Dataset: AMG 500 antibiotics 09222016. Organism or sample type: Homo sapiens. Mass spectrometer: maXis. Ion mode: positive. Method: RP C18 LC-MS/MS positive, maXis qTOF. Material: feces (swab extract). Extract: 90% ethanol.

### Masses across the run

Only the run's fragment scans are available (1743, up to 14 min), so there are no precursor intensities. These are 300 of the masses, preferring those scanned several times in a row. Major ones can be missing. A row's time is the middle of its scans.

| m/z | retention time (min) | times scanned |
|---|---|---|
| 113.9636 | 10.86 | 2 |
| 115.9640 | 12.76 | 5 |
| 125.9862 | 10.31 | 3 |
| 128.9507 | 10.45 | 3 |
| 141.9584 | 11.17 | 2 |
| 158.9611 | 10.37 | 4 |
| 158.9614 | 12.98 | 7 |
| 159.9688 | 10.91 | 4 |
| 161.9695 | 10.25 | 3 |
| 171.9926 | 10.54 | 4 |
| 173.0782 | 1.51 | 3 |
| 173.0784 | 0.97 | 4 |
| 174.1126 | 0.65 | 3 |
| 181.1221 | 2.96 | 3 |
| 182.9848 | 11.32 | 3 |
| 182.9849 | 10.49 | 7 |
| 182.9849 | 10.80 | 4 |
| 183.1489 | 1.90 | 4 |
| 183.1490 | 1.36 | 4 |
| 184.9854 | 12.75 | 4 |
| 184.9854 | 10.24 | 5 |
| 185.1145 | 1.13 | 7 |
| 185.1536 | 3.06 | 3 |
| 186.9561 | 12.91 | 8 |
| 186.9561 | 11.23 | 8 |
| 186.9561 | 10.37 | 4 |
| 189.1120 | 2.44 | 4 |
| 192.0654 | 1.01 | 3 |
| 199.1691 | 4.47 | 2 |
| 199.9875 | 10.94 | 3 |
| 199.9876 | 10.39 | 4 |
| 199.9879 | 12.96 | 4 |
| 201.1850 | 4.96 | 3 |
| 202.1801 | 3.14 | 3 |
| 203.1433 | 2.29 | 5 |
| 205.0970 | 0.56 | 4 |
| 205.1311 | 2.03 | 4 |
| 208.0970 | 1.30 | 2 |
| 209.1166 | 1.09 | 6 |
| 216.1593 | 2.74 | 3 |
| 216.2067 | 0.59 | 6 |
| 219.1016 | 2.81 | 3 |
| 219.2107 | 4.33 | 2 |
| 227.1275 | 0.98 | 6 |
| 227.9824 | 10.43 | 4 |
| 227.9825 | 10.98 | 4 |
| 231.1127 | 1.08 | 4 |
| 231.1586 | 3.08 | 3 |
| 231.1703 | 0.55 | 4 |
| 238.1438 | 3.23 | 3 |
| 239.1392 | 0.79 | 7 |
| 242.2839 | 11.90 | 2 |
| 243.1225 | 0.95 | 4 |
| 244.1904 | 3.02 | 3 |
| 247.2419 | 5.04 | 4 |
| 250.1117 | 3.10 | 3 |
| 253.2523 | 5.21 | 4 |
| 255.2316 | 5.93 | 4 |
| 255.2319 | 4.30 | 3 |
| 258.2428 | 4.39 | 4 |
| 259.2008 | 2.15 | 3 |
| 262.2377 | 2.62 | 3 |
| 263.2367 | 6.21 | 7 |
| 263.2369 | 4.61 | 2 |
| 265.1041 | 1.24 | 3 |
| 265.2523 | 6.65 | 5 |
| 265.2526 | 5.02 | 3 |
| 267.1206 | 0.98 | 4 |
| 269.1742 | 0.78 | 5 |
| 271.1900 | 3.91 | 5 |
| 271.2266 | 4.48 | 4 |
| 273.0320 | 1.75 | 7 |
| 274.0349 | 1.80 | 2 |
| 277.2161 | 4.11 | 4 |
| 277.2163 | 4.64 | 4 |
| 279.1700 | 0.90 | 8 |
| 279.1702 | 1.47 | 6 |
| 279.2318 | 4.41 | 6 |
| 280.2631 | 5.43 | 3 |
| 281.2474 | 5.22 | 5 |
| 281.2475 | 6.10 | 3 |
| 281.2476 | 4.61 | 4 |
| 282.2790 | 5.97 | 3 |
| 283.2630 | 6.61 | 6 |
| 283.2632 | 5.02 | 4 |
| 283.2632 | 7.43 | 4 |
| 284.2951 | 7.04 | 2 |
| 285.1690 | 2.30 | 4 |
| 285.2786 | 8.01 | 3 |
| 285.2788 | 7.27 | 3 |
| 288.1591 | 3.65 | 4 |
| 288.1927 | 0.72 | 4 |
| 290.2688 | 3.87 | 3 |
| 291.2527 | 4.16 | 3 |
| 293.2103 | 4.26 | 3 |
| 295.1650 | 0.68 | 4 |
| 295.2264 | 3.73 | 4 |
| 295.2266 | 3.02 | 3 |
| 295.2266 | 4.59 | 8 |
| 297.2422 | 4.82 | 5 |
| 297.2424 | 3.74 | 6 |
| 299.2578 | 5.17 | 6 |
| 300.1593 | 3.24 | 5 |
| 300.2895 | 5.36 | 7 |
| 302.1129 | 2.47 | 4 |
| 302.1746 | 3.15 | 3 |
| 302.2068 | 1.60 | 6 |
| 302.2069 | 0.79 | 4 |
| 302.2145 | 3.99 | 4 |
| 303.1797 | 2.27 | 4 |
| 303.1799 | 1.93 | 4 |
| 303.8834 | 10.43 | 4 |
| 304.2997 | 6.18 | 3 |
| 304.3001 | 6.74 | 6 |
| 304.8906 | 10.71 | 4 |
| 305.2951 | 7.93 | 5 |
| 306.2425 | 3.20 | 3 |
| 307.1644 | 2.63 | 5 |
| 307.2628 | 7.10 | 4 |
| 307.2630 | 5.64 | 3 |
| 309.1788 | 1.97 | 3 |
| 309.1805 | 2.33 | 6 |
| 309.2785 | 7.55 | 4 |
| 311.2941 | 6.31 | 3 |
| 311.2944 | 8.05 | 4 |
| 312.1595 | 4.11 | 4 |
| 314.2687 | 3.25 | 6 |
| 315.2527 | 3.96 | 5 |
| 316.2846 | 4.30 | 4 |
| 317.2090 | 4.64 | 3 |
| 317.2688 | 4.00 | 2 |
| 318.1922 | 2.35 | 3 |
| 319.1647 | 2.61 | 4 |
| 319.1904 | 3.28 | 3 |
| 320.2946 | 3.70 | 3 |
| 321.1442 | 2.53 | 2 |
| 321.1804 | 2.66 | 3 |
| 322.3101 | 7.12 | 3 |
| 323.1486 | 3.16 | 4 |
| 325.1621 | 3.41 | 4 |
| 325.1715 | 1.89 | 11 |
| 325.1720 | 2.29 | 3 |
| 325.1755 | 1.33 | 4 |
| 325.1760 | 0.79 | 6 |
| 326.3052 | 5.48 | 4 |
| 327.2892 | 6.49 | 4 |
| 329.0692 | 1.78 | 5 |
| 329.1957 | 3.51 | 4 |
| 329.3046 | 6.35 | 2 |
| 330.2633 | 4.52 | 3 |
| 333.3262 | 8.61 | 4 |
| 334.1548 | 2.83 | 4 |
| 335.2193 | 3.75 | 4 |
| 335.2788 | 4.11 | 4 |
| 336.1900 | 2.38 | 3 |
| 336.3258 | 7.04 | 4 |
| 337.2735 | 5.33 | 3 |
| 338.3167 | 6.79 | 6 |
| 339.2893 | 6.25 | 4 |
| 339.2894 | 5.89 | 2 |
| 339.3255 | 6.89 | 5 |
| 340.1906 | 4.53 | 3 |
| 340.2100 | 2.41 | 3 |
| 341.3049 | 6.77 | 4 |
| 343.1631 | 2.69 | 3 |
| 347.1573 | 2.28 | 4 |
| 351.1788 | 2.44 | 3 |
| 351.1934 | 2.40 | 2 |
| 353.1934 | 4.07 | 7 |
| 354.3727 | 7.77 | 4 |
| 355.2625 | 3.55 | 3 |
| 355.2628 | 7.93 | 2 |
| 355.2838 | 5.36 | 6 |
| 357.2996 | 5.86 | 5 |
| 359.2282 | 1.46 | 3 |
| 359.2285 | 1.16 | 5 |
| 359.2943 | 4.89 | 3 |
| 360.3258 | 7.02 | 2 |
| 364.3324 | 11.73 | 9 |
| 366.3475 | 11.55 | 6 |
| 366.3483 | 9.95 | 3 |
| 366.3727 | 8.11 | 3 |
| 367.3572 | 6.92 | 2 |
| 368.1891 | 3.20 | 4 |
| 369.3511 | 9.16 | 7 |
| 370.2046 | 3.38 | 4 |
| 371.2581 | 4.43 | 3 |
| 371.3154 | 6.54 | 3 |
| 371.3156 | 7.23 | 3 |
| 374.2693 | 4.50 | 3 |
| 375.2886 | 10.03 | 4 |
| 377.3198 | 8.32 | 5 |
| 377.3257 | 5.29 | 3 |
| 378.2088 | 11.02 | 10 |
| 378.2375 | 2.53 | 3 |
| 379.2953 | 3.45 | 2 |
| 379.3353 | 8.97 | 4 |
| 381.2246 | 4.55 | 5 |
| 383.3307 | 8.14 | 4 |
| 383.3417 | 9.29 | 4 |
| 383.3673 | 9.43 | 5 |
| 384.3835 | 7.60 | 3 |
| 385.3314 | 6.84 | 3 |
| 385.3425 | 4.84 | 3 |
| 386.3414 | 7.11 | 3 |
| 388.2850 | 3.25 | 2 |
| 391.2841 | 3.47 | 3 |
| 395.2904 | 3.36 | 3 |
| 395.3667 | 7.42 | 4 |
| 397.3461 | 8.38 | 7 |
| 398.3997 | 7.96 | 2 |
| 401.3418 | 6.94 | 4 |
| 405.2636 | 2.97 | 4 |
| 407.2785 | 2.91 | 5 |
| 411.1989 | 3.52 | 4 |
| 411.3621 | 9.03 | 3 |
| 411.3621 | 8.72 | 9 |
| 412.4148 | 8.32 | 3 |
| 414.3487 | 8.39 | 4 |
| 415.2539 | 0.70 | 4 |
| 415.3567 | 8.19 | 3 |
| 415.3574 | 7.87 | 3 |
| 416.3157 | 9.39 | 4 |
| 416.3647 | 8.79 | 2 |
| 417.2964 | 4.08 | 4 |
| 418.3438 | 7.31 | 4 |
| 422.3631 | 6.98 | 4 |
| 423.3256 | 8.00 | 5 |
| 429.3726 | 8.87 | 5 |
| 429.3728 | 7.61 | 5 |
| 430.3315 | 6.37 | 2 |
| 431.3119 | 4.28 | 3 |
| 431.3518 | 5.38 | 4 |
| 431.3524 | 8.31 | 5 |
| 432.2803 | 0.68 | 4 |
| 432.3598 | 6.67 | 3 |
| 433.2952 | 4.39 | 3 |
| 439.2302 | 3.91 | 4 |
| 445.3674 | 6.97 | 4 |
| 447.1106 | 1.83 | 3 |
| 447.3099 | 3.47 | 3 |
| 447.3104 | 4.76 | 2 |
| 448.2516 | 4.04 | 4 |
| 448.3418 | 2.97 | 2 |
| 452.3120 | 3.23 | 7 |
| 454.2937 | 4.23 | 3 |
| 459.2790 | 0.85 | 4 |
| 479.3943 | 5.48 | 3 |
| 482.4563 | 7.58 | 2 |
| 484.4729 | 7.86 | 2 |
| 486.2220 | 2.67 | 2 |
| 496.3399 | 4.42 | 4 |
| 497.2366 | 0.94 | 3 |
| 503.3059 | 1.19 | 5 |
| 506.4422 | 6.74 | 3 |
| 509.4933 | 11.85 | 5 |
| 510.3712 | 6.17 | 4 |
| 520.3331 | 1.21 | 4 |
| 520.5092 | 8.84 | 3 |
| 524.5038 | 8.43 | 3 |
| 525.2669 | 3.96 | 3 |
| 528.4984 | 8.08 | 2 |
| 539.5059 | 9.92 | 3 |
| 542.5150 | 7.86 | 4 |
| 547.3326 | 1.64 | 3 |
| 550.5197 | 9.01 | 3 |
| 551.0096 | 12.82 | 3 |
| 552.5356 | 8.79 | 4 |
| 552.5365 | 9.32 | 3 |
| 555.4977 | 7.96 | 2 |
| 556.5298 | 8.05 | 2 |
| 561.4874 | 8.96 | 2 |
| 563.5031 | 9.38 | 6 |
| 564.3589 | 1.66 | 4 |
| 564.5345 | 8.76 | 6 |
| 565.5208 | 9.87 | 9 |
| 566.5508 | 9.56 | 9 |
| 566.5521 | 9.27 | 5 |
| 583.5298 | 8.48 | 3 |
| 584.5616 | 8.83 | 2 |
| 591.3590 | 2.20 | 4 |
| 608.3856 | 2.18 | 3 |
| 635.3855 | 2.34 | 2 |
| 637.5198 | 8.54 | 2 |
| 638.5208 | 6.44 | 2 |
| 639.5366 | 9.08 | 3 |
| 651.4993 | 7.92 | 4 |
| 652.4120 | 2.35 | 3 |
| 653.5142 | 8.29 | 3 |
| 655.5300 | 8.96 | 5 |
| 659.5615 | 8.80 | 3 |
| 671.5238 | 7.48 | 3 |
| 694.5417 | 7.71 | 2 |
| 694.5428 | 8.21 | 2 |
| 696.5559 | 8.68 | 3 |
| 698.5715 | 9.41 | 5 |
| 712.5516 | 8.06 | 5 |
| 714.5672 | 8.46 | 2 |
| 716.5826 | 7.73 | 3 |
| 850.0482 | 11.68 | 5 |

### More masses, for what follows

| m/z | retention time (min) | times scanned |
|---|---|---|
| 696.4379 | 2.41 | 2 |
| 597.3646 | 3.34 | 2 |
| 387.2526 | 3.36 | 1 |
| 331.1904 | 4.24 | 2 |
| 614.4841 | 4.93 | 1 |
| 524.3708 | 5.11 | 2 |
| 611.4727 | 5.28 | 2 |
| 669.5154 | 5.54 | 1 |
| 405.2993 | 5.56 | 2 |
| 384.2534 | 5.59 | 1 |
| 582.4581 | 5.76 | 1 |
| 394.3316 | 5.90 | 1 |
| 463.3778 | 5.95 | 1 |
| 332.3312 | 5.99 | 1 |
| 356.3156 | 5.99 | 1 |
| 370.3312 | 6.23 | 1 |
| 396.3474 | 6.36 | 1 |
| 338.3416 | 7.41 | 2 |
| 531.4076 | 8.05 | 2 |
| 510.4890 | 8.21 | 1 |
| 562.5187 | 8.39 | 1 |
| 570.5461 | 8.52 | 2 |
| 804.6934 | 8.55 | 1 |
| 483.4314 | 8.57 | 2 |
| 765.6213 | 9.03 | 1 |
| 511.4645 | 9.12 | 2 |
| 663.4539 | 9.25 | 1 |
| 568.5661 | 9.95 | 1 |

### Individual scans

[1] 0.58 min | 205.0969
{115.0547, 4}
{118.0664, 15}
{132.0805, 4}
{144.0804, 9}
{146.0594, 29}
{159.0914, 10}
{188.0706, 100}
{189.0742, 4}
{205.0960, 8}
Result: Tryptophan, C11H12N2O2, [M+H]+, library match (level 2). SMILES OC(=O)C(N)Cc1c[nH]c2ccccc12 Could also be O=C(O)CNCc1c[nH]c2ccccc12. Belongs to Indoles and derivatives.
Fragment ions: 205.0960 C11H13N2O2+ precursor; 188.0706 C11H10NO2+ (NH3 lost); 159.0914 C10H11N2+ (CH2O2 lost); 146.0594 C9H8NO+ (C2H5NO lost); 144.0804 C10H10N+ (CH3NO2 lost); 132.0805 C9H10N+ (C2H3NO2 lost); 115.0547 C9H7+ (C2H6N2O2 lost)

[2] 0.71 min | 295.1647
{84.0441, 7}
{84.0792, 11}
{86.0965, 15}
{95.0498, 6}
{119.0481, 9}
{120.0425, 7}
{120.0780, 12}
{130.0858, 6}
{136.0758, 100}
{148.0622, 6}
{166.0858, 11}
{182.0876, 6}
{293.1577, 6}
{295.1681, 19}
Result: Likely H-Tyr-Leu-OH, CC(C)CC(NC(=O)C(N)Cc1ccc(O)cc1)C(=O)O or a close isomer (C15H22N2O4, [M+H]+). Estimated probability 0.74. Class: Carboxylic acids and derivatives.
Fragment ions: 295.1681 C15H23N2O4+ precursor; 166.0858 C9H12NO2+; 136.0758 C8H10NO+; 130.0858 C6H12NO2+; 119.0481 C8H7O+; 95.0498 C6H7O+; 86.0965 C5H12N+; 84.0441 C4H6NO+
Chance of each structure for C15H22N2O4 [M+H]+: H-Tyr-Leu-OH, CC(C)CC(NC(=O)C(N)Cc1ccc(O)cc1)C(=O)O (23%); H-Tyr-Ile-OH, CCC(C)C(NC(=O)C(N)Cc1ccc(O)cc1)C(=O)O (5%); H-Leu-Tyr-OH, CC(C)CC(N)C(=O)NC(Cc1ccc(O)cc1)C(=O)O (3%); other (69%)

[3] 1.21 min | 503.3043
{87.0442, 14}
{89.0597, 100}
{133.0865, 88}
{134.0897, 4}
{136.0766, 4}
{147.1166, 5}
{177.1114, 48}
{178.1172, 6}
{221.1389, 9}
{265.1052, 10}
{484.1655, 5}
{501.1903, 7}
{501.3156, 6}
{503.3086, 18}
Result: undecaethylene glycol, OCCOCCOCCOCCOCCOCCOCCOCCOCCOCCOCCO; C22H46O12, [M+H]+. No standard was run. Estimated probability 0.92. Class: Organooxygen compounds.
Fragment ions: 503.3086 C22H47O12+ precursor; 221.1389 C10H21O5+ from *CCOCCOCCOCCOCCO; 177.1114 C8H17O4+ from *CCOCCOCCOCCO; 147.1166 C11H15+; 133.0865 C6H13O3+ from *CCOCCOCCO; 89.0597 C4H9O2+ from *CCOCCO; 87.0442 C4H7O2+
Chance of each structure for C22H46O12 [M+H]+: undecaethylene glycol, OCCOCCOCCOCCOCCOCCOCCOCCOCCOCCOCCO (92%); other (8%)

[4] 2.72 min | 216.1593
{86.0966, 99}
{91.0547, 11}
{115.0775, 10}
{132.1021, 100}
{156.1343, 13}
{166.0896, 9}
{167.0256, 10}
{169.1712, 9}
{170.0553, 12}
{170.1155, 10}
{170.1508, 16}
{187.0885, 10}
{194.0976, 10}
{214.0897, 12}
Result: [M+H]+ of C11H21NO3, probably Ethyl 3-(N-butylacetamido)propionate, CCCCN(CCC(=O)OCC)C(C)=O. Estimated probability 0.89. Class: Carboxylic acids and derivatives. A better scan would help confirm this.
Fragment ions: 132.1021 C6H14NO2+ (C5H8O lost); 91.0547 C7H7+; 86.0966 C5H12N+
Chance of each structure for C11H21NO3 [M+H]+: Ethyl 3-(N-butylacetamido)propionate, CCCCN(CCC(=O)OCC)C(C)=O (89%); other (11%)

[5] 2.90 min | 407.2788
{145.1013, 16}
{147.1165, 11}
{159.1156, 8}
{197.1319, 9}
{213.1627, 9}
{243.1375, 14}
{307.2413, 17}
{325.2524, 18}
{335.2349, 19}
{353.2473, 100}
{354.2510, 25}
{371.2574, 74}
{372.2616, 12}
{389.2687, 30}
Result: [M+H]+ of C24H38O5. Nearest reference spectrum 3-alpha-7-beta-12-keto, CC(CCC(=O)O)C1CCC2C3C(O)CC4CC(O)CCC4(C)C3CC(=O)C12C; the fit is partial, so an isomer is as likely.
Fragment ions: 389.2687 C24H37O4+ (H2O lost); 371.2574 C24H35O3+ (2 H2O lost); 353.2473 C24H33O2+ (3 H2O lost); 325.2524 C23H33O+; 307.2413 C23H31+; 197.1319 C15H17+; 147.1165 C11H15+; 145.1013 C11H13+

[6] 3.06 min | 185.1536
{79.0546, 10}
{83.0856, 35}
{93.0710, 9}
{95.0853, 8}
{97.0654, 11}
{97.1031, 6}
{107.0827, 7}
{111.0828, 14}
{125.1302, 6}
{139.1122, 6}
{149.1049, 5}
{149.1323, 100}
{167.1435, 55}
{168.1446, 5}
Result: Likely delta-Undecalactone, CCCCCCC1CCCC(=O)O1 or a close isomer (C11H20O2, [M+H]+). Estimated probability 0.72. Class: Lactones.
Fragment ions: 167.1435 C11H19O+ (H2O lost); 149.1323 C11H17+ (2 H2O lost); 139.1122 C9H15O+ (C2H6O lost); 97.0654 C6H9O+ (C5H12O lost); 95.0853 C7H11+ (C4H10O2 lost); 83.0856 C6H11+; 79.0546 C6H7+
Chance of each structure: delta-Undecalactone, CCCCCCC1CCCC(=O)O1 as [M+H]+ (11%); 3S-hydroxy-undecanoic acid, CCCCCCCCC(O)CC(=O)O as [M+H-H2O]+ (5%); gamma-Undecalactone, CCCCCCCC1CCC(=O)O1 as [M+H]+ (5%); CCCCCCC1(C)CCC(=O)O1 as [M+H]+ (4%); other (75%)

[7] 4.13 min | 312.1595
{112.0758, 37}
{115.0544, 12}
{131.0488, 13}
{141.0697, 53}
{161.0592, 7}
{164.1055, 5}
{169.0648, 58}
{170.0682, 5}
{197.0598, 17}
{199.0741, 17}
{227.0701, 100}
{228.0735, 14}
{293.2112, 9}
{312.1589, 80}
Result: [M+H]+ of C19H21NO3, probably Piperettine, O=C(C=CC=CC=Cc1ccc2c(c1)OCO2)N1CCCCC1. Estimated probability 0.71. Class: Benzodioxoles.
Fragment ions: 312.1589 C19H22NO3+ precursor; 227.0701 C14H11O3+ from *C(=O)C=CC=CC=Cc1ccc2c(c1)OCO2; 197.0598 C13H9O2+; 169.0648 C12H9O+; 161.0592 C10H9O2+; 141.0697 C11H9+; 131.0488 C9H7O+; 115.0544 C9H7+; 112.0758 C6H10NO+ from *C(=O)N1CCCCC1
Chance of each structure for C19H21NO3 [M+H]+: Piperettine, O=C(C=CC=CC=Cc1ccc2c(c1)OCO2)N1CCCCC1 (71%); other (29%)

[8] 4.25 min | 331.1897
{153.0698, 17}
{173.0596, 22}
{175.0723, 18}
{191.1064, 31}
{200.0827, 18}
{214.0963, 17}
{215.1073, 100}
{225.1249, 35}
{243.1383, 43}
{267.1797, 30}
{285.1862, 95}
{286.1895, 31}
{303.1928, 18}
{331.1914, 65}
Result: [M+H]+ of C20H26O4; best candidate, uncertain: Carnosol, CC(C)c1cc2c(c(O)c1O)C13CCCC(C)(C)C1CC2OC3=O.

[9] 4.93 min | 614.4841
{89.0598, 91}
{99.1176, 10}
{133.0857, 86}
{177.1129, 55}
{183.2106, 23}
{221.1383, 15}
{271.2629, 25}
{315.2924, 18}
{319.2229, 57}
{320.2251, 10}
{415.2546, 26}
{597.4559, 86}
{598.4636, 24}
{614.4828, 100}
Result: Tentatively CCCCCCCCCCCCCOCCOCCOCCOCCOCCOCCOCCOCCOCCO or a related isomer (C31H64O10, [M+NH4]+). Estimated probability 0.51. Class: Organooxygen compounds.
Fragment ions: 614.4828 C31H68NO10+ precursor; 597.4559 C31H65O10+ (NH3 lost); 415.2546 C18H39O10+; 315.2924 C22H37N+•; 271.2629 C17H35O2+; 221.1383 C10H21O5+; 183.2106 C13H27+; 177.1129 C8H17O4+; 133.0857 C6H13O3+; 99.1176 C7H15+; 89.0598 C4H9O2+
Chance of each structure for C31H64O10 [M+NH4]+: CCCCCCCCCCCCCOCCOCCOCCOCCOCCOCCOCCOCCOCCO (37%); CC(C)CCCCCCCCCCOCCOCCOCCOCCOCCOCCOCCOCCOCCO (6%); CCCCCCCCCCC(C)COCCOCCOCCOCCOCCOCCOCCOCCOCCO (4%); other (53%)

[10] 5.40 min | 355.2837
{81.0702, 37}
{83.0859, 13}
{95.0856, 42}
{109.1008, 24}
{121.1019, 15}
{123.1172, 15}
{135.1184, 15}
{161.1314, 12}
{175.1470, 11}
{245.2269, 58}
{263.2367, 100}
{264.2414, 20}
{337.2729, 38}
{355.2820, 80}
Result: C21H38O4, seen as [M+H]+: MG 18:2. (monoacylglycerol).
Fragment ions: 355.2820 C21H39O4+ precursor; 337.2729 C21H37O3+ (H2O lost); 263.2367 C18H31O+ (C3H8O3 lost); 245.2269 C18H29+; 123.1172 C9H15+; 121.1019 C9H13+; 109.1008 C8H13+; 95.0856 C7H11+; 83.0859 C6H11+; 81.0702 C6H9+

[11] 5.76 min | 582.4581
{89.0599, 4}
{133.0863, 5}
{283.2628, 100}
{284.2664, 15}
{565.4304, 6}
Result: Likely CCCCCCCCCCCCCCCC(=O)OCCOCCOCCOCCOCCOCCOCCO or a close isomer (C30H60O9, [M+NH4]+). Estimated probability 0.75. Class: Fatty Acyls.
Fragment ions: 565.4304 C30H61O9+ (NH3 lost); 283.2628 C18H35O2+; 133.0863 C6H13O3+; 89.0599 C4H9O2+

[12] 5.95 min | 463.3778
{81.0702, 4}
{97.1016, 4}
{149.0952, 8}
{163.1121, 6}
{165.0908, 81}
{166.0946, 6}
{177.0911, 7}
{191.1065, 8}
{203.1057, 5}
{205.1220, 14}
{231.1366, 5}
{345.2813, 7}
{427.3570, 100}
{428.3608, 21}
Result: Tentatively Cc1c(C)c2c(c(C)c1O)CCC(C)(CCCC(C)CCCC(C)(O)CCCC(C)(C)O)O2 or a related isomer (C29H50O4, [M+H]+). Estimated probability 0.51. Class: Prenol lipids.
Fragment ions: 427.3570 C29H47O2+ (2 H2O lost); 205.1220 C13H17O2+; 203.1057 C13H15O2+; 191.1065 C12H15O2+; 177.0911 C11H13O2+; 165.0908 C10H13O2+; 163.1121 C11H15O+; 149.0952 C10H13O+; 97.1016 C7H13+; 81.0702 C6H9+
Chance of each structure for C29H50O4 [M+H]+: Cc1c(C)c2c(c(C)c1O)CCC(C)(CCCC(C)CCCC(C)(O)CCCC(C)(C)O)O2 (37%); CC1=C(C)C(=O)C(CCC(C)(O)CCCC(C)CCCC(C)CCCC(C)(C)O)=C(C)C1=O (10%); Cc1c(C)c2c(c(C)c1O)CCC(C)(CCCC(C)CC(O)CC(C)CCCC(C)(C)O)O2 (9%); Cc1c(C)c2c(c(C)c1O)CC(O)C(C)(CCCC(C)CCCC(C)CCCC(C)CO)O2 (in silico) (4%); other (40%)

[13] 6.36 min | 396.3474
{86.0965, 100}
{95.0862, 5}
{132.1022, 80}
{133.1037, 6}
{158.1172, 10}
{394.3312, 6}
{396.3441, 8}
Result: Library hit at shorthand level: FA 18:1 amide of leucine | C24H45NO3 | [M+H]+.
Fragment ions: 396.3441 C24H46NO3+ precursor; 132.1022 C6H14NO2+; 95.0862 C7H11+; 86.0965 C5H12N+

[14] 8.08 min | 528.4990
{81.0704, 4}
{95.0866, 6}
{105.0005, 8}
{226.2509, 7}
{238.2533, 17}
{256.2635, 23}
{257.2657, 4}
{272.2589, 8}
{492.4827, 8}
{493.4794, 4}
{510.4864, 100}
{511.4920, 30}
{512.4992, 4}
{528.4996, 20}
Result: Tentatively the lipid Cer 32:0;O3 (C32H65NO4, [M+H]+). A better scan would help confirm this. Estimated probability 0.54.
Fragment ions: 528.4996 C32H66NO4+ precursor; 510.4864 C32H64NO3+ (H2O lost); 272.2589 C16H34NO2+; 256.2635 C16H34NO+; 238.2533 C16H32N+; 81.0704 C6H9+

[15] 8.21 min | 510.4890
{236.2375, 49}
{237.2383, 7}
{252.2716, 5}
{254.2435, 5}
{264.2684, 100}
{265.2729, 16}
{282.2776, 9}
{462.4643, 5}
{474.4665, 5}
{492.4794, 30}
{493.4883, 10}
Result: Lipid: Cer 32:1;O2 (C32H63NO3, [M+H]+). Sum composition; the individual chains are not resolved.
Fragment ions: 474.4665 C32H60NO+ (2 H2O lost); 264.2684 C18H34N+; 236.2375 C16H30N+

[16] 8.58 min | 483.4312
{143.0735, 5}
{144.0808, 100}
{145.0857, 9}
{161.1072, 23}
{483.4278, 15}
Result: Level 2: Tryptamide 482.4 | C32H54N2O | [M+H]+ | CCCCCCCCCCCCCCCCCCCCCC(=O)NCCc1c[nH]c2ccccc12 Branching and double-bond position are not determined by this spectrum. Belongs to Organoheterocyclic compounds > Indoles and derivatives.
Fragment ions: 483.4278 C32H55N2O+ precursor; 161.1072 C10H13N2+; 144.0808 C10H10N+

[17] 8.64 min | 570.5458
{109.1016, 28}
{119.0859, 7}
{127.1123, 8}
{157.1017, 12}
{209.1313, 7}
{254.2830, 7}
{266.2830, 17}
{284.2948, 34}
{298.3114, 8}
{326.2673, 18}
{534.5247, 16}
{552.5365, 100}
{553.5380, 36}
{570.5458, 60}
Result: Lipid Cer 35:0;O3 (C35H71NO4, [M+H]+); chains and positions are not fixed. Estimated probability 0.94.
Fragment ions: 570.5458 C35H72NO4+ precursor; 552.5365 C35H70NO3+ (H2O lost); 534.5247 C35H68NO2+ (2 H2O lost); 284.2948 C18H38NO+; 157.1017 C12H13+; 127.1123 C8H15O+; 119.0859 C9H11+; 109.1016 C8H13+

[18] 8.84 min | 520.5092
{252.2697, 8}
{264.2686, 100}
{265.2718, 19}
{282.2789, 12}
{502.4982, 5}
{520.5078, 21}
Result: [M+H-H2O]+ of Cer 18:1;O2/16:0, C34H67NO3 (rule-based lipid annotation). Double-bond positions are not determined.
Fragment ions: 520.5078 C34H66NO2+ precursor; 502.4982 C34H64NO+ (H2O lost); 282.2789 C18H36NO+; 264.2686 C18H34N+

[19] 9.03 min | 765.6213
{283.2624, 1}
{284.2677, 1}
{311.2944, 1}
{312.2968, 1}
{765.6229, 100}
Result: Tentatively CCCCCCCCCCCCCCCCCC(=O)OCCOCCOCCOCCOCCOC(=O)CCCCCCCCCCCCCCC or a related isomer (C44H86O8, [M+Na]+). Another ion of the same compound would help confirm this. Estimated probability 0.68.
Fragment ions: 765.6229 C44H86NaO8+ precursor; 311.2944 C20H39O2+; 283.2624 C18H35O2+

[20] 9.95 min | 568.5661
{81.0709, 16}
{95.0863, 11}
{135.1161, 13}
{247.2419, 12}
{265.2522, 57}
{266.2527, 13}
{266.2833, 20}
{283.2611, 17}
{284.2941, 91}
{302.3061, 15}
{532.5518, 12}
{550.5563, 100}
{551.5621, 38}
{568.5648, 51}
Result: Likely the lipid Cer 36:0;O2 (C36H73NO3, [M+H]+). Estimated probability 0.81.
Fragment ions: 568.5648 C36H74NO3+ precursor; 550.5563 C36H72NO2+ (H2O lost); 302.3061 C18H40NO2+; 284.2941 C18H38NO+; 266.2833 C18H36N+; 265.2522 C18H33O+; 247.2419 C18H31+; 135.1161 C10H15+; 95.0863 C7H11+

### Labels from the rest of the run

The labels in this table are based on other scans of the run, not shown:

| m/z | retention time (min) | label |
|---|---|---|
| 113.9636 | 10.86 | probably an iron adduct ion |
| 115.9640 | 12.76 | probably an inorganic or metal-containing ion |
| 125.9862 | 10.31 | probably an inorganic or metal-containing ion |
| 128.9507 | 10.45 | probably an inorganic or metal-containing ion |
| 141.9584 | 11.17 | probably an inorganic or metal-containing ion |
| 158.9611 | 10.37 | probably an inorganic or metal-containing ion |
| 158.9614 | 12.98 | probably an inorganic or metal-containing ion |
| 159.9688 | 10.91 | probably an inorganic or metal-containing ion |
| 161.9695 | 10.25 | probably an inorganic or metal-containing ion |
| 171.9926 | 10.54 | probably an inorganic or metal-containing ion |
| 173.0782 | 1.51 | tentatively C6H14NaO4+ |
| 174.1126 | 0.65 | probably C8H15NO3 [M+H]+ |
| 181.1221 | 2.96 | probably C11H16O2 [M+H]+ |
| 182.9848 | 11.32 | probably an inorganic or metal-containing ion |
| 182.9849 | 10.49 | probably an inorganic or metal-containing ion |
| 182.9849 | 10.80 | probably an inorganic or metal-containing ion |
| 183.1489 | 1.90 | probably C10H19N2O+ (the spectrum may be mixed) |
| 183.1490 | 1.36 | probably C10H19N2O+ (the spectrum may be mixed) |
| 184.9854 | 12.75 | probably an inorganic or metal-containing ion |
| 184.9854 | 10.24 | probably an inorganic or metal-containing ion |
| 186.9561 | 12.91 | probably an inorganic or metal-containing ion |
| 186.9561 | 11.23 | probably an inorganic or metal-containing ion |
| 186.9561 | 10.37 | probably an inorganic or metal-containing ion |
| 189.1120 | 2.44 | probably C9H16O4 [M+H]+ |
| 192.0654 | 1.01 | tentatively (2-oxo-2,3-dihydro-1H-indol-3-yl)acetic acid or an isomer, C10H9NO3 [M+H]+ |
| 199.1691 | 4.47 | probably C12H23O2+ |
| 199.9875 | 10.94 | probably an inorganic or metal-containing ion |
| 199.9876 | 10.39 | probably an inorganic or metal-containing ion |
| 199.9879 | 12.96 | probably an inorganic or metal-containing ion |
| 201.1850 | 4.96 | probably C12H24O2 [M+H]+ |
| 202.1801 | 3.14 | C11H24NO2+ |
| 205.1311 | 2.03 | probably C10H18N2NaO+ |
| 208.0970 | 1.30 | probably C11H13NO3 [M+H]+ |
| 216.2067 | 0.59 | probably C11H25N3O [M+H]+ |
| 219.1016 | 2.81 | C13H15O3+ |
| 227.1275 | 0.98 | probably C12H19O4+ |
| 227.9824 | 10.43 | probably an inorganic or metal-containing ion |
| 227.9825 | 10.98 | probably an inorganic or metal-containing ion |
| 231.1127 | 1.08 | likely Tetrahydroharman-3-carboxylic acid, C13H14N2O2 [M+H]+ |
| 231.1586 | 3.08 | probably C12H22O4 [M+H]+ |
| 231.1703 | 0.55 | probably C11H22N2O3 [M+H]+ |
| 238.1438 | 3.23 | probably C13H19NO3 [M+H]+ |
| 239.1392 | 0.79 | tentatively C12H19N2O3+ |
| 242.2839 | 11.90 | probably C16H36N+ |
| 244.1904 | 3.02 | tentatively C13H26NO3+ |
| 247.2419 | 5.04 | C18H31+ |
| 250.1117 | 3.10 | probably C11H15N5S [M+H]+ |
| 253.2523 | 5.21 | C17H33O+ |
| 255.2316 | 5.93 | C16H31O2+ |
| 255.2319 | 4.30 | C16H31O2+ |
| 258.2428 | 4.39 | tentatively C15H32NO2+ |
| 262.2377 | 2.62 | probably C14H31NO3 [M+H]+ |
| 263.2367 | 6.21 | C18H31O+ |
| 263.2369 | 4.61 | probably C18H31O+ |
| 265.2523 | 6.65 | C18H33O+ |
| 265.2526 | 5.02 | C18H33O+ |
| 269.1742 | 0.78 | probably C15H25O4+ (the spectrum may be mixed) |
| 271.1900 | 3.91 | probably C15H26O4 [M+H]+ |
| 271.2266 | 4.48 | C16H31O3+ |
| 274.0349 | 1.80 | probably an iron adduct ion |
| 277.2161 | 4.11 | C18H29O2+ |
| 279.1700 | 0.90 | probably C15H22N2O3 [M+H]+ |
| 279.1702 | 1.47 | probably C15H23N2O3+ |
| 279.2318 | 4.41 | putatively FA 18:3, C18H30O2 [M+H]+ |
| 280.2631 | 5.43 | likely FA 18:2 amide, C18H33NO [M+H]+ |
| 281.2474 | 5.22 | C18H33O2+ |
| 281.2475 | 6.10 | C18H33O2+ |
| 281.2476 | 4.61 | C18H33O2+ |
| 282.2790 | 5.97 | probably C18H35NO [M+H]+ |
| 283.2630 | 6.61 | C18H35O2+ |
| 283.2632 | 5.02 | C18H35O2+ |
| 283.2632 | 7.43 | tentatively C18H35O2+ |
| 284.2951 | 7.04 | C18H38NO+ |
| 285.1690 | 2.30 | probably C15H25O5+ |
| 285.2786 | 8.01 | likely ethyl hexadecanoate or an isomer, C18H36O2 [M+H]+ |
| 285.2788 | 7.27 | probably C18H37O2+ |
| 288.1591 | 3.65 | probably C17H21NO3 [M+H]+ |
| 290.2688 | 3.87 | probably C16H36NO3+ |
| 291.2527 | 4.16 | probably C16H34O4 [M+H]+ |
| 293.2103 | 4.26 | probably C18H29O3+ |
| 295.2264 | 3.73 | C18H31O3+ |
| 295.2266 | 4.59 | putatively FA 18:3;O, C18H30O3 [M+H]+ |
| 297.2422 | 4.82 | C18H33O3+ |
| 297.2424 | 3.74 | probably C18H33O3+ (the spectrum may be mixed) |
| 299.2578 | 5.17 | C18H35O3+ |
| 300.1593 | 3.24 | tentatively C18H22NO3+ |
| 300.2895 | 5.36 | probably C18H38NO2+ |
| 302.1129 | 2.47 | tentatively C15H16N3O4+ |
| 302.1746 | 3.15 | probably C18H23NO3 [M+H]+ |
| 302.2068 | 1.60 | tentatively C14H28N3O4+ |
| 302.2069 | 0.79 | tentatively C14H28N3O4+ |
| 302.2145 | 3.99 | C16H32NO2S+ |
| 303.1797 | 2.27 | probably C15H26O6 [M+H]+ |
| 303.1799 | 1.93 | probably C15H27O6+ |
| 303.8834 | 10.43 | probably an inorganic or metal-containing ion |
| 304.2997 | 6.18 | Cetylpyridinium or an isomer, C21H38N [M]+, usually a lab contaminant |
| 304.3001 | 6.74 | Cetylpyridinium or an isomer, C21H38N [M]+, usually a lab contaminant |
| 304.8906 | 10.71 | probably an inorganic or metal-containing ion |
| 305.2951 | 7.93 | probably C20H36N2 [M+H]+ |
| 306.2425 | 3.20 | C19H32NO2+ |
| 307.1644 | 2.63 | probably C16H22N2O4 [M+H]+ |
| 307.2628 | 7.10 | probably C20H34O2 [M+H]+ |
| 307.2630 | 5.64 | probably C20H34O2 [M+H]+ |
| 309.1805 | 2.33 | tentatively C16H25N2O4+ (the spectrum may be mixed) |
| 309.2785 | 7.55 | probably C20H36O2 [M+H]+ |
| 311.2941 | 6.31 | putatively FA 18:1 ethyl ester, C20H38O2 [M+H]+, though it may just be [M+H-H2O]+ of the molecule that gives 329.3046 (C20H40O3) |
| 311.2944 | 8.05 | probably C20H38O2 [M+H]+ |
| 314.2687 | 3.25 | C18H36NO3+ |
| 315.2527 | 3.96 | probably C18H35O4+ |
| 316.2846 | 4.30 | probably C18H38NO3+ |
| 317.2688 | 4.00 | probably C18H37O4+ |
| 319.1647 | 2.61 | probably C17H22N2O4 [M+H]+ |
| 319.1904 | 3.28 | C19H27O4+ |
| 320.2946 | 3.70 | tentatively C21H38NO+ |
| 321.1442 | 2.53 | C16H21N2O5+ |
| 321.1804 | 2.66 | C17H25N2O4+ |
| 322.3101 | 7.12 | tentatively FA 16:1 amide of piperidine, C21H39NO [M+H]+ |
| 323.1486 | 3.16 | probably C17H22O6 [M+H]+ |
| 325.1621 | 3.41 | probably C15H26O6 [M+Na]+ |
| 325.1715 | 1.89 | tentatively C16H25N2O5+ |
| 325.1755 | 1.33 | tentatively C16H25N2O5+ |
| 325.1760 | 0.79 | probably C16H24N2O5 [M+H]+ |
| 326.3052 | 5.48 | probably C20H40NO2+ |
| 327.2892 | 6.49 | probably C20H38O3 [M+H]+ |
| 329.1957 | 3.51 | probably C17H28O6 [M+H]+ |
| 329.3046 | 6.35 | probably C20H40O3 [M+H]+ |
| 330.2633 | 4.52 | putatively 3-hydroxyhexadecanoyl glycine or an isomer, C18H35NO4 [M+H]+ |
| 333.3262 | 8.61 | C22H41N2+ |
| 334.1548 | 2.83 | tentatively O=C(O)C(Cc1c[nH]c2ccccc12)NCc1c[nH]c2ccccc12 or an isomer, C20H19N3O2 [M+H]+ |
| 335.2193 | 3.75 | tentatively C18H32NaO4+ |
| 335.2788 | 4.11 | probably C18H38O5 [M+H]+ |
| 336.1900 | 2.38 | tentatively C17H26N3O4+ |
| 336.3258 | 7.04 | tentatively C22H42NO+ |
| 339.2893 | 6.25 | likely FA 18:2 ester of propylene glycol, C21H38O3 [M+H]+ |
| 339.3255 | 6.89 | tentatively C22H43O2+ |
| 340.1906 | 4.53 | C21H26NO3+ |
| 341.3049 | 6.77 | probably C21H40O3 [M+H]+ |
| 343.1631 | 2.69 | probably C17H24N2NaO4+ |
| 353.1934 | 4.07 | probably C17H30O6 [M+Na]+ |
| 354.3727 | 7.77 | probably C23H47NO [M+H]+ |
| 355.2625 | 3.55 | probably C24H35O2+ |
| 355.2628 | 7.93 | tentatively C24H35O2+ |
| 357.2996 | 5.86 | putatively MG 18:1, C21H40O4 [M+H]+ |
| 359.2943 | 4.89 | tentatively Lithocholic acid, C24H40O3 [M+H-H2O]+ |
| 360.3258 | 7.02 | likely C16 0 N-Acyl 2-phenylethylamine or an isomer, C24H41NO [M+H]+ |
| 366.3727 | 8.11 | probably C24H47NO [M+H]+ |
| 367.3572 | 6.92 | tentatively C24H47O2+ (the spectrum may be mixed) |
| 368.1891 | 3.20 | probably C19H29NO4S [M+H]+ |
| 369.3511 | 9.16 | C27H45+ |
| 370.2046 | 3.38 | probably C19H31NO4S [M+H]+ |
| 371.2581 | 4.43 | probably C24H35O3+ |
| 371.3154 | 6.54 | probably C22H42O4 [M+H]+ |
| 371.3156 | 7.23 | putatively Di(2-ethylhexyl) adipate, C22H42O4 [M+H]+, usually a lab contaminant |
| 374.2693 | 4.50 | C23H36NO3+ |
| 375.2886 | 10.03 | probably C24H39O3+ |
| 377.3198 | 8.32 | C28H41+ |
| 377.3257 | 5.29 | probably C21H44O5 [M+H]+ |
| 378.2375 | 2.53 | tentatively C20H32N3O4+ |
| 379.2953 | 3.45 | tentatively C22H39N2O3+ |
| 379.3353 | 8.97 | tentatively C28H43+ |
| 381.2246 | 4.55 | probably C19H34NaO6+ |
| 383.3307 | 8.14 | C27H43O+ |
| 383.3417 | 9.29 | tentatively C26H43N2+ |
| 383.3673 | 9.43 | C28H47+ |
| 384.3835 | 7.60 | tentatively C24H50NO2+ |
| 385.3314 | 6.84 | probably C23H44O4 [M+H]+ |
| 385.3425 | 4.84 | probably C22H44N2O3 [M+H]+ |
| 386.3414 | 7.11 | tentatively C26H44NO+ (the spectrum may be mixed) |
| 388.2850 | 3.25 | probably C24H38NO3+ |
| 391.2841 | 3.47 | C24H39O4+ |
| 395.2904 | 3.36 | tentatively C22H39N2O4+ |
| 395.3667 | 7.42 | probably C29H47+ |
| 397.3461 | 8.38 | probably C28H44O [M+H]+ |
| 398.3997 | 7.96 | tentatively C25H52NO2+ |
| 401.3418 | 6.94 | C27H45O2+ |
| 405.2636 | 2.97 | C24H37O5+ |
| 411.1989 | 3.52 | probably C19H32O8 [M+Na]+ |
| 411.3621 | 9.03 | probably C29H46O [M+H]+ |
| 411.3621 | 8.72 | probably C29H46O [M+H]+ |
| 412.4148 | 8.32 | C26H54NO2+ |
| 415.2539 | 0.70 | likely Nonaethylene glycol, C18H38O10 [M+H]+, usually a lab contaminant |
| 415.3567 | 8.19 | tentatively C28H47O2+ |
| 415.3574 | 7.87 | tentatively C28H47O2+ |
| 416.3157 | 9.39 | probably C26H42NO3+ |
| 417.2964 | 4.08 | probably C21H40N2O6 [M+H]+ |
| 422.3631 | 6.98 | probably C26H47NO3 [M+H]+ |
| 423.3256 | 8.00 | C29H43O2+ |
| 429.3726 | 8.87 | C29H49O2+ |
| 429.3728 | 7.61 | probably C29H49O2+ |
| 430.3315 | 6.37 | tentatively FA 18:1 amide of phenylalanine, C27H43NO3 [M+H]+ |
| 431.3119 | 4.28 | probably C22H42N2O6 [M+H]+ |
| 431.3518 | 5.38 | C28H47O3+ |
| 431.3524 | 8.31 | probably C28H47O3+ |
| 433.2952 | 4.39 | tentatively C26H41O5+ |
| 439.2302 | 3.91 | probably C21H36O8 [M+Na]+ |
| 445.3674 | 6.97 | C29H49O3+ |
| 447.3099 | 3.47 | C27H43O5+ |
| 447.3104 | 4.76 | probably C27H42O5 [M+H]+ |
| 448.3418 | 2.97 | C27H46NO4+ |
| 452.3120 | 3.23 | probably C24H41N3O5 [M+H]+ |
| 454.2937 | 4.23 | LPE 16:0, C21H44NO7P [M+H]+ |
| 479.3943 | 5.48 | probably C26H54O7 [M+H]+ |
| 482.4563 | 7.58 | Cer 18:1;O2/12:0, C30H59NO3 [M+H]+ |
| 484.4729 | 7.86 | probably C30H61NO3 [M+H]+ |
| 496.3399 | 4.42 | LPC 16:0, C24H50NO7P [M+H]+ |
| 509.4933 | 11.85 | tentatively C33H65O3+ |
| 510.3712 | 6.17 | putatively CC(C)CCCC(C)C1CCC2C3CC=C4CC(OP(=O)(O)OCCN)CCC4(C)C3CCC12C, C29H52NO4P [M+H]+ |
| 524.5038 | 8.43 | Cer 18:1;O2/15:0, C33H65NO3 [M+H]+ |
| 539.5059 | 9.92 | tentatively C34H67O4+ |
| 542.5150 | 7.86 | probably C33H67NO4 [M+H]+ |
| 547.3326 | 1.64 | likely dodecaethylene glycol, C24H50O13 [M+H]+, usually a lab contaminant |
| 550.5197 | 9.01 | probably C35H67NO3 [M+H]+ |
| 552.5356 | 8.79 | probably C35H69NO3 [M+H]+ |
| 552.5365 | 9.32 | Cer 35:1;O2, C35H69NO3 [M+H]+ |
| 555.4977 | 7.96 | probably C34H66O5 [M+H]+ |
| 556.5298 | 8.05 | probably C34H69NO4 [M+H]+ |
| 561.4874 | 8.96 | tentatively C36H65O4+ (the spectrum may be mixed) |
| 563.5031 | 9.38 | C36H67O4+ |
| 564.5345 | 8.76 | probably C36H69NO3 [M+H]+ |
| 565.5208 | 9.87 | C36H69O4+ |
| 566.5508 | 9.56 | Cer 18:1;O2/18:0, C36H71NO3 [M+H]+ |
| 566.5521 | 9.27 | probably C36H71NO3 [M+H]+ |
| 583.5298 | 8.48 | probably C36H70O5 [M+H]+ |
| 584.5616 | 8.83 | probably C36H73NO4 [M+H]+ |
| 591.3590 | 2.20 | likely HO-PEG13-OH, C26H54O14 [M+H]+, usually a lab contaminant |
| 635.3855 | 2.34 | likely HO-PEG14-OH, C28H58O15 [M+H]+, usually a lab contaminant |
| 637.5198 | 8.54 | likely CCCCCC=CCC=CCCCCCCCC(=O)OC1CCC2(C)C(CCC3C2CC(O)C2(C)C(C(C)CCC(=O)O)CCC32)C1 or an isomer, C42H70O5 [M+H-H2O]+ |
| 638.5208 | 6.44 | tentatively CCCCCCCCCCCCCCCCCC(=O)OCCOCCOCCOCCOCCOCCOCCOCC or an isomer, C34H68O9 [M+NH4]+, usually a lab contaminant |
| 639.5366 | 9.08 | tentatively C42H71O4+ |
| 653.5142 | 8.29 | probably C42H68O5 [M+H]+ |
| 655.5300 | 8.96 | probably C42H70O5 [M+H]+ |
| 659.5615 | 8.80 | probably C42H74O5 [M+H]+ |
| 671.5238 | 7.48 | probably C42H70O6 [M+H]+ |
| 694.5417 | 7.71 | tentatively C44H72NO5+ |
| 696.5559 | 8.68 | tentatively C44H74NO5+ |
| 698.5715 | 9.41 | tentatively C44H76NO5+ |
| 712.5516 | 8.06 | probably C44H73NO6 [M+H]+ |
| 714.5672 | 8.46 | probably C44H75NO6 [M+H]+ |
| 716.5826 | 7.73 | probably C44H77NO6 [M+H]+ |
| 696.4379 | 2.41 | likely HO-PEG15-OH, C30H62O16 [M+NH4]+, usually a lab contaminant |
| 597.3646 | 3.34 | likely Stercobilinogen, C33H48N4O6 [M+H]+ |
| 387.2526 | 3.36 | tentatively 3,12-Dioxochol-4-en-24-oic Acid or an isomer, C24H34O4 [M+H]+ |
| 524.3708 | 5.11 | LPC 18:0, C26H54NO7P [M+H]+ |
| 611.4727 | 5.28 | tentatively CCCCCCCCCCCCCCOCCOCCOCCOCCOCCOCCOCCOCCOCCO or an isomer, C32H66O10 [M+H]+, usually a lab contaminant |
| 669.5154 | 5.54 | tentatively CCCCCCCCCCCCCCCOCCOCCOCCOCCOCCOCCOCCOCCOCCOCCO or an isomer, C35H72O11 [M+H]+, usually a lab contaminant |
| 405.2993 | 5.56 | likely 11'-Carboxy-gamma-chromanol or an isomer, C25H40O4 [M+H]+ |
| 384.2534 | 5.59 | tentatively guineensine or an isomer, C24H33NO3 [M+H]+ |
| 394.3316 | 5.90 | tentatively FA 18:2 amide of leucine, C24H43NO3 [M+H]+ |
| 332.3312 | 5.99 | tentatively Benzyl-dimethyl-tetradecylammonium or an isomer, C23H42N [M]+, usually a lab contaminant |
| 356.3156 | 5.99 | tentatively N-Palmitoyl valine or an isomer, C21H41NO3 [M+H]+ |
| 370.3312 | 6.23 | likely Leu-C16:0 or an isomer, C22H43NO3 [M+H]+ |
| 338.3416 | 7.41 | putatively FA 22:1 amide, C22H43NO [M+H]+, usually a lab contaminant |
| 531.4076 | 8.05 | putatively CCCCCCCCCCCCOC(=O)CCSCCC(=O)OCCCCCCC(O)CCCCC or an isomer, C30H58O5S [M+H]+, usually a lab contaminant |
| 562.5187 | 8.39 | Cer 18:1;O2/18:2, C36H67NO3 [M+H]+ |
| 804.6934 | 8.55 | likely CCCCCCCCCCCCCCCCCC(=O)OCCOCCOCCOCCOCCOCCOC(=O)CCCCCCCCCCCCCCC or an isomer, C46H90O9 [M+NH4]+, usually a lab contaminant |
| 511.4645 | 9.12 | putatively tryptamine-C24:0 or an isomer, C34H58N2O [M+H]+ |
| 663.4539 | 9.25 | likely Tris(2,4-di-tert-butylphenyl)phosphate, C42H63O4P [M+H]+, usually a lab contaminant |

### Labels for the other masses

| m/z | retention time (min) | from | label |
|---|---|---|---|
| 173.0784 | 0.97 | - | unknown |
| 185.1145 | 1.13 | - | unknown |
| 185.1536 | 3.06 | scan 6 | likely delta-Undecalactone or an isomer, C11H20O2 [M+H]+ |
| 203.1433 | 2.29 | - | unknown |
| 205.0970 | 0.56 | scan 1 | putatively Tryptophan or an isomer, C11H12N2O2 [M+H]+ |
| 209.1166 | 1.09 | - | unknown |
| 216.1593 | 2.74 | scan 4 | likely Ethyl 3-(N-butylacetamido)propionate, C11H21NO3 [M+H]+ |
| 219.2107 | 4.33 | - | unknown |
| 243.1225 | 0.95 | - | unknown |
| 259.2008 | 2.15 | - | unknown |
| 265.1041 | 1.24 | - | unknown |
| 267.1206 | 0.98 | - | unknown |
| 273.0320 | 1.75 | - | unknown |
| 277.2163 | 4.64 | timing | probably [M+H-H2O]+ of the molecule that gives 295.2266 (putatively FA 18:3;O) |
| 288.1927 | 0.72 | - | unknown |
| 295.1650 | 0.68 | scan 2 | likely H-Tyr-Leu-OH or an isomer, C15H22N2O4 [M+H]+ |
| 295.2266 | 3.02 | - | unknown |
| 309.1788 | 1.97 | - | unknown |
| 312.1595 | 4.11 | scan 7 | likely Piperettine, C19H21NO3 [M+H]+ |
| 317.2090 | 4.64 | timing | probably [M+Na]+ of the molecule that gives 295.2266 (putatively FA 18:3;O) |
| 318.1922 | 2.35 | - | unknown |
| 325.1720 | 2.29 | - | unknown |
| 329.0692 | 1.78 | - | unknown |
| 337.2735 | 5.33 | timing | probably [M+H-H2O]+ of the molecule that gives 355.2838 (putatively MG 18:2) |
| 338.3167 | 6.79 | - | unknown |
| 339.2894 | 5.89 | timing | probably [M+H-H2O]+ of the molecule that gives 357.2996 (putatively MG 18:1) |
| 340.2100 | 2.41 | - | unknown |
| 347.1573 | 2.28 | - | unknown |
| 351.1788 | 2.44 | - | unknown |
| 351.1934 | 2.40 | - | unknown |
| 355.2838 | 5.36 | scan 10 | putatively MG 18:2, C21H38O4 [M+H]+ |
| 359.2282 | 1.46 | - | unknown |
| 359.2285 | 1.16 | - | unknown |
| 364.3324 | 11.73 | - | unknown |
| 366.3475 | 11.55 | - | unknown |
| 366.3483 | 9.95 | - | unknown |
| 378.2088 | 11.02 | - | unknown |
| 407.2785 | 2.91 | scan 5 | tentatively 3-alpha-7-beta-12-keto or an isomer, C24H38O5 [M+H]+ |
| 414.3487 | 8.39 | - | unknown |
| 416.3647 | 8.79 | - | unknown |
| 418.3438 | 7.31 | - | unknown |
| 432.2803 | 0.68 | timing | probably [M+NH4]+ of the molecule that gives 415.2539 (likely Nonaethylene glycol), usually a lab contaminant |
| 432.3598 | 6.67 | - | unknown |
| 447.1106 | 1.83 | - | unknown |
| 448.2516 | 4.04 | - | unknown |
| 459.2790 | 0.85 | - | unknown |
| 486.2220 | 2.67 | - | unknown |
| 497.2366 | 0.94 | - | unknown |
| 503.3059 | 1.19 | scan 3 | undecaethylene glycol, C22H46O12 [M+H]+, usually a lab contaminant |
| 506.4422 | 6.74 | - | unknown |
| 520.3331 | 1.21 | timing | probably [M+NH4]+ of the molecule that gives 503.3059 (undecaethylene glycol), usually a lab contaminant |
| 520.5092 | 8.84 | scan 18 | Cer 18:1;O2/16:0, C34H67NO3 [M+H-H2O]+ |
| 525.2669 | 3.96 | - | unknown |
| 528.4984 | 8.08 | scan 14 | tentatively Cer 32:0;O3, C32H65NO4 [M+H]+ |
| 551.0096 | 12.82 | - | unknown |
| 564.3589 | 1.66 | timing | probably [M+NH4]+ of the molecule that gives 547.3326 (likely dodecaethylene glycol), usually a lab contaminant |
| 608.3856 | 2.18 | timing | probably [M+NH4]+ of the molecule that gives 591.3590 (likely HO-PEG13-OH), usually a lab contaminant |
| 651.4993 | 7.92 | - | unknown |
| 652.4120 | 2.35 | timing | probably [M+NH4]+ of the molecule that gives 635.3855 (likely HO-PEG14-OH), usually a lab contaminant |
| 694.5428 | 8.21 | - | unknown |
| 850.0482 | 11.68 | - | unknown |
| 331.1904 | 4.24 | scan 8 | tentatively Carnosol, C20H26O4 [M+H]+ |
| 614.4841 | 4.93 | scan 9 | tentatively CCCCCCCCCCCCCOCCOCCOCCOCCOCCOCCOCCOCCOCCO or an isomer, C31H64O10 [M+NH4]+, usually a lab contaminant |
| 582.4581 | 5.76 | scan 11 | likely CCCCCCCCCCCCCCCC(=O)OCCOCCOCCOCCOCCOCCOCCO or an isomer, C30H60O9 [M+NH4]+, usually a lab contaminant |
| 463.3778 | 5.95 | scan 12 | tentatively Cc1c(C)c2c(c(C)c1O)CCC(C)(CCCC(C)CCCC(C)(O)CCCC(C)(C)O)O2 or an isomer, C29H50O4 [M+H]+ |
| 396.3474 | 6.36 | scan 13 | putatively FA 18:1 amide of leucine, C24H45NO3 [M+H]+ |
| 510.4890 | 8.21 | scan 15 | Cer 32:1;O2, C32H63NO3 [M+H]+ |
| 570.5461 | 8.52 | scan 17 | Cer 35:0;O3, C35H71NO4 [M+H]+ |
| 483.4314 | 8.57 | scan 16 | putatively Tryptamide 482.4 or an isomer, C32H54N2O [M+H]+ |
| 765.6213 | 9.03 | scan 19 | tentatively CCCCCCCCCCCCCCCCCC(=O)OCCOCCOCCOCCOCCOC(=O)CCCCCCCCCCCCCCC or an isomer, C44H86O8 [M+Na]+, usually a lab contaminant |
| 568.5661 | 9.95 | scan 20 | likely Cer 36:0;O2, C36H73NO3 [M+H]+ |

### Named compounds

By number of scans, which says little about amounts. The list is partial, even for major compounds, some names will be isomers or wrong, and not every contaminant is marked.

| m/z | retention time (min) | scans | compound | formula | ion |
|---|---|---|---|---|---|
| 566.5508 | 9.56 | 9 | Cer 18:1;O2/18:0 | C36H71NO3 | [M+H]+ |
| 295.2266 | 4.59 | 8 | putatively FA 18:3;O | C18H30O3 | [M+H]+ |
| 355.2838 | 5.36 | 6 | putatively MG 18:2 | C21H38O4 | [M+H]+ |
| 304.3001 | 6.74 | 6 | Cetylpyridinium or an isomer, usually a lab contaminant | C21H38N | [M]+ |
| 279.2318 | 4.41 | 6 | putatively FA 18:3 | C18H30O2 | [M+H]+ |
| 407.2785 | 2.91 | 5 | tentatively 3-alpha-7-beta-12-keto or an isomer | C24H38O5 | [M+H]+ |
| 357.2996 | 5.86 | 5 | putatively MG 18:1 | C21H40O4 | [M+H]+ |
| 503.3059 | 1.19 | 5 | undecaethylene glycol, usually a lab contaminant | C22H46O12 | [M+H]+ |
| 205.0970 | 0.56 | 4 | putatively Tryptophan or an isomer | C11H12N2O2 | [M+H]+ |
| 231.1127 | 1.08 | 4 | likely Tetrahydroharman-3-carboxylic acid | C13H14N2O2 | [M+H]+ |
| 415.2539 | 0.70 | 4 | likely Nonaethylene glycol, usually a lab contaminant | C18H38O10 | [M+H]+ |
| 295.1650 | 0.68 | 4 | likely H-Tyr-Leu-OH or an isomer | C15H22N2O4 | [M+H]+ |
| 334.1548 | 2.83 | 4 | tentatively O=C(O)C(Cc1c[nH]c2ccccc12)NCc1c[nH]c2ccccc12 or an isomer | C20H19N3O2 | [M+H]+ |
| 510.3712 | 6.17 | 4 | putatively CC(C)CCCC(C)C1CCC2C3CC=C4CC(OP(=O)(O)OCCN)CCC4(C)C3CCC12C | C29H52NO4P | [M+H]+ |
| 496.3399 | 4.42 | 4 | LPC 16:0 | C24H50NO7P | [M+H]+ |
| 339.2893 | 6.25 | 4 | likely FA 18:2 ester of propylene glycol | C21H38O3 | [M+H]+ |
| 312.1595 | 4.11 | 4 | likely Piperettine | C19H21NO3 | [M+H]+ |
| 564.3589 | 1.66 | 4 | likely dodecaethylene glycol, usually a lab contaminant | C24H50O13 | probably [M+NH4]+ |
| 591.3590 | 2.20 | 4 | likely HO-PEG13-OH, usually a lab contaminant | C26H54O14 | [M+H]+ |
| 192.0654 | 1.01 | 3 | tentatively (2-oxo-2,3-dihydro-1H-indol-3-yl)acetic acid or an isomer | C10H9NO3 | [M+H]+ |
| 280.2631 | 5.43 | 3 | likely FA 18:2 amide | C18H33NO | [M+H]+ |
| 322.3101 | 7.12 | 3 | tentatively FA 16:1 amide of piperidine | C21H39NO | [M+H]+ |
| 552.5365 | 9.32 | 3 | Cer 35:1;O2 | C35H69NO3 | [M+H]+ |
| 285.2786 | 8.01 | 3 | likely ethyl hexadecanoate or an isomer | C18H36O2 | [M+H]+ |
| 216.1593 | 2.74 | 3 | likely Ethyl 3-(N-butylacetamido)propionate | C11H21NO3 | [M+H]+ |
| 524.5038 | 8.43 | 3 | Cer 18:1;O2/15:0 | C33H65NO3 | [M+H]+ |
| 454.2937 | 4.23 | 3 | LPE 16:0 | C21H44NO7P | [M+H]+ |
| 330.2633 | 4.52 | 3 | putatively 3-hydroxyhexadecanoyl glycine or an isomer | C18H35NO4 | [M+H]+ |
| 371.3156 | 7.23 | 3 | putatively Di(2-ethylhexyl) adipate, usually a lab contaminant | C22H42O4 | [M+H]+ |
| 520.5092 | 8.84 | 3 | Cer 18:1;O2/16:0 | C34H67NO3 | [M+H-H2O]+ |
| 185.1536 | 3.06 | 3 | likely delta-Undecalactone or an isomer | C11H20O2 | [M+H]+ |
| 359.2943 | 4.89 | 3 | tentatively Lithocholic acid | C24H40O3 | [M+H-H2O]+ |
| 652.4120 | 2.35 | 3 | likely HO-PEG14-OH, usually a lab contaminant | C28H58O15 | probably [M+NH4]+ |
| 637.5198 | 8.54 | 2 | likely CCCCCC=CCC=CCCCCCCCC(=O)OC1CCC2(C)C(CCC3C2CC(O)C2(C)C(C(C)CCC(=O)O)CCC32)C1 or an isomer | C42H70O5 | [M+H-H2O]+ |
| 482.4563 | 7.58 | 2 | Cer 18:1;O2/12:0 | C30H59NO3 | [M+H]+ |
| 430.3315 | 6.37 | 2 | tentatively FA 18:1 amide of phenylalanine | C27H43NO3 | [M+H]+ |
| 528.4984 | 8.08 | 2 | tentatively Cer 32:0;O3 | C32H65NO4 | [M+H]+ |
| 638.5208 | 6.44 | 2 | tentatively CCCCCCCCCCCCCCCCCC(=O)OCCOCCOCCOCCOCCOCCOCCOCC or an isomer, usually a lab contaminant | C34H68O9 | [M+NH4]+ |
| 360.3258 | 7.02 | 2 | likely C16 0 N-Acyl 2-phenylethylamine or an isomer | C24H41NO | [M+H]+ |
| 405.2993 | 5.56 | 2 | likely 11'-Carboxy-gamma-chromanol or an isomer | C25H40O4 | [M+H]+ |
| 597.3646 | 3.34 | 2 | likely Stercobilinogen | C33H48N4O6 | [M+H]+ |
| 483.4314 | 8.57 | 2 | putatively Tryptamide 482.4 or an isomer | C32H54N2O | [M+H]+ |
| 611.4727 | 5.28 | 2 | tentatively CCCCCCCCCCCCCCOCCOCCOCCOCCOCCOCCOCCOCCOCCO or an isomer, usually a lab contaminant | C32H66O10 | [M+H]+ |
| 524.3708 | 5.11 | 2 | LPC 18:0 | C26H54NO7P | [M+H]+ |
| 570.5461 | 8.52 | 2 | Cer 35:0;O3 | C35H71NO4 | [M+H]+ |
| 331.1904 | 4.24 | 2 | tentatively Carnosol | C20H26O4 | [M+H]+ |
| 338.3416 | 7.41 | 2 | putatively FA 22:1 amide, usually a lab contaminant | C22H43NO | [M+H]+ |
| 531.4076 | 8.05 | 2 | putatively CCCCCCCCCCCCOC(=O)CCSCCC(=O)OCCCCCCC(O)CCCCC or an isomer, usually a lab contaminant | C30H58O5S | [M+H]+ |
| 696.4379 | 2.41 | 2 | likely HO-PEG15-OH, usually a lab contaminant | C30H62O16 | [M+NH4]+ |
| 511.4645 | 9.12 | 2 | putatively tryptamine-C24:0 or an isomer | C34H58N2O | [M+H]+ |
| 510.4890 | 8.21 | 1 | Cer 32:1;O2 | C32H63NO3 | [M+H]+ |
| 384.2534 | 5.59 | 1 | tentatively guineensine or an isomer | C24H33NO3 | [M+H]+ |
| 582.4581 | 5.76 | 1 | likely CCCCCCCCCCCCCCCC(=O)OCCOCCOCCOCCOCCOCCOCCO or an isomer, usually a lab contaminant | C30H60O9 | [M+NH4]+ |
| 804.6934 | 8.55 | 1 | likely CCCCCCCCCCCCCCCCCC(=O)OCCOCCOCCOCCOCCOCCOC(=O)CCCCCCCCCCCCCCC or an isomer, usually a lab contaminant | C46H90O9 | [M+NH4]+ |
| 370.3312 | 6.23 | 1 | likely Leu-C16:0 or an isomer | C22H43NO3 | [M+H]+ |
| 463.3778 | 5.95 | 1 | tentatively Cc1c(C)c2c(c(C)c1O)CCC(C)(CCCC(C)CCCC(C)(O)CCCC(C)(C)O)O2 or an isomer | C29H50O4 | [M+H]+ |
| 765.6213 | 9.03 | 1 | tentatively CCCCCCCCCCCCCCCCCC(=O)OCCOCCOCCOCCOCCOC(=O)CCCCCCCCCCCCCCC or an isomer, usually a lab contaminant | C44H86O8 | [M+Na]+ |
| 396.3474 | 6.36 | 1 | putatively FA 18:1 amide of leucine | C24H45NO3 | [M+H]+ |
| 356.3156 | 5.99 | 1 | tentatively N-Palmitoyl valine or an isomer | C21H41NO3 | [M+H]+ |
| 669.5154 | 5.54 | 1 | tentatively CCCCCCCCCCCCCCCOCCOCCOCCOCCOCCOCCOCCOCCOCCOCCO or an isomer, usually a lab contaminant | C35H72O11 | [M+H]+ |
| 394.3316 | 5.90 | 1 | tentatively FA 18:2 amide of leucine | C24H43NO3 | [M+H]+ |
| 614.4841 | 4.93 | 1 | tentatively CCCCCCCCCCCCCOCCOCCOCCOCCOCCOCCOCCOCCOCCO or an isomer, usually a lab contaminant | C31H64O10 | [M+NH4]+ |
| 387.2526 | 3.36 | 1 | tentatively 3,12-Dioxochol-4-en-24-oic Acid or an isomer | C24H34O4 | [M+H]+ |
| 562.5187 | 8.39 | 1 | Cer 18:1;O2/18:2 | C36H67NO3 | [M+H]+ |
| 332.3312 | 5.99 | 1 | tentatively Benzyl-dimethyl-tetradecylammonium or an isomer, usually a lab contaminant | C23H42N | [M]+ |
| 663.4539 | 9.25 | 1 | likely Tris(2,4-di-tert-butylphenyl)phosphate, usually a lab contaminant | C42H63O4P | [M+H]+ |
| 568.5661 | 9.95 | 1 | likely Cer 36:0;O2 | C36H73NO3 | [M+H]+ |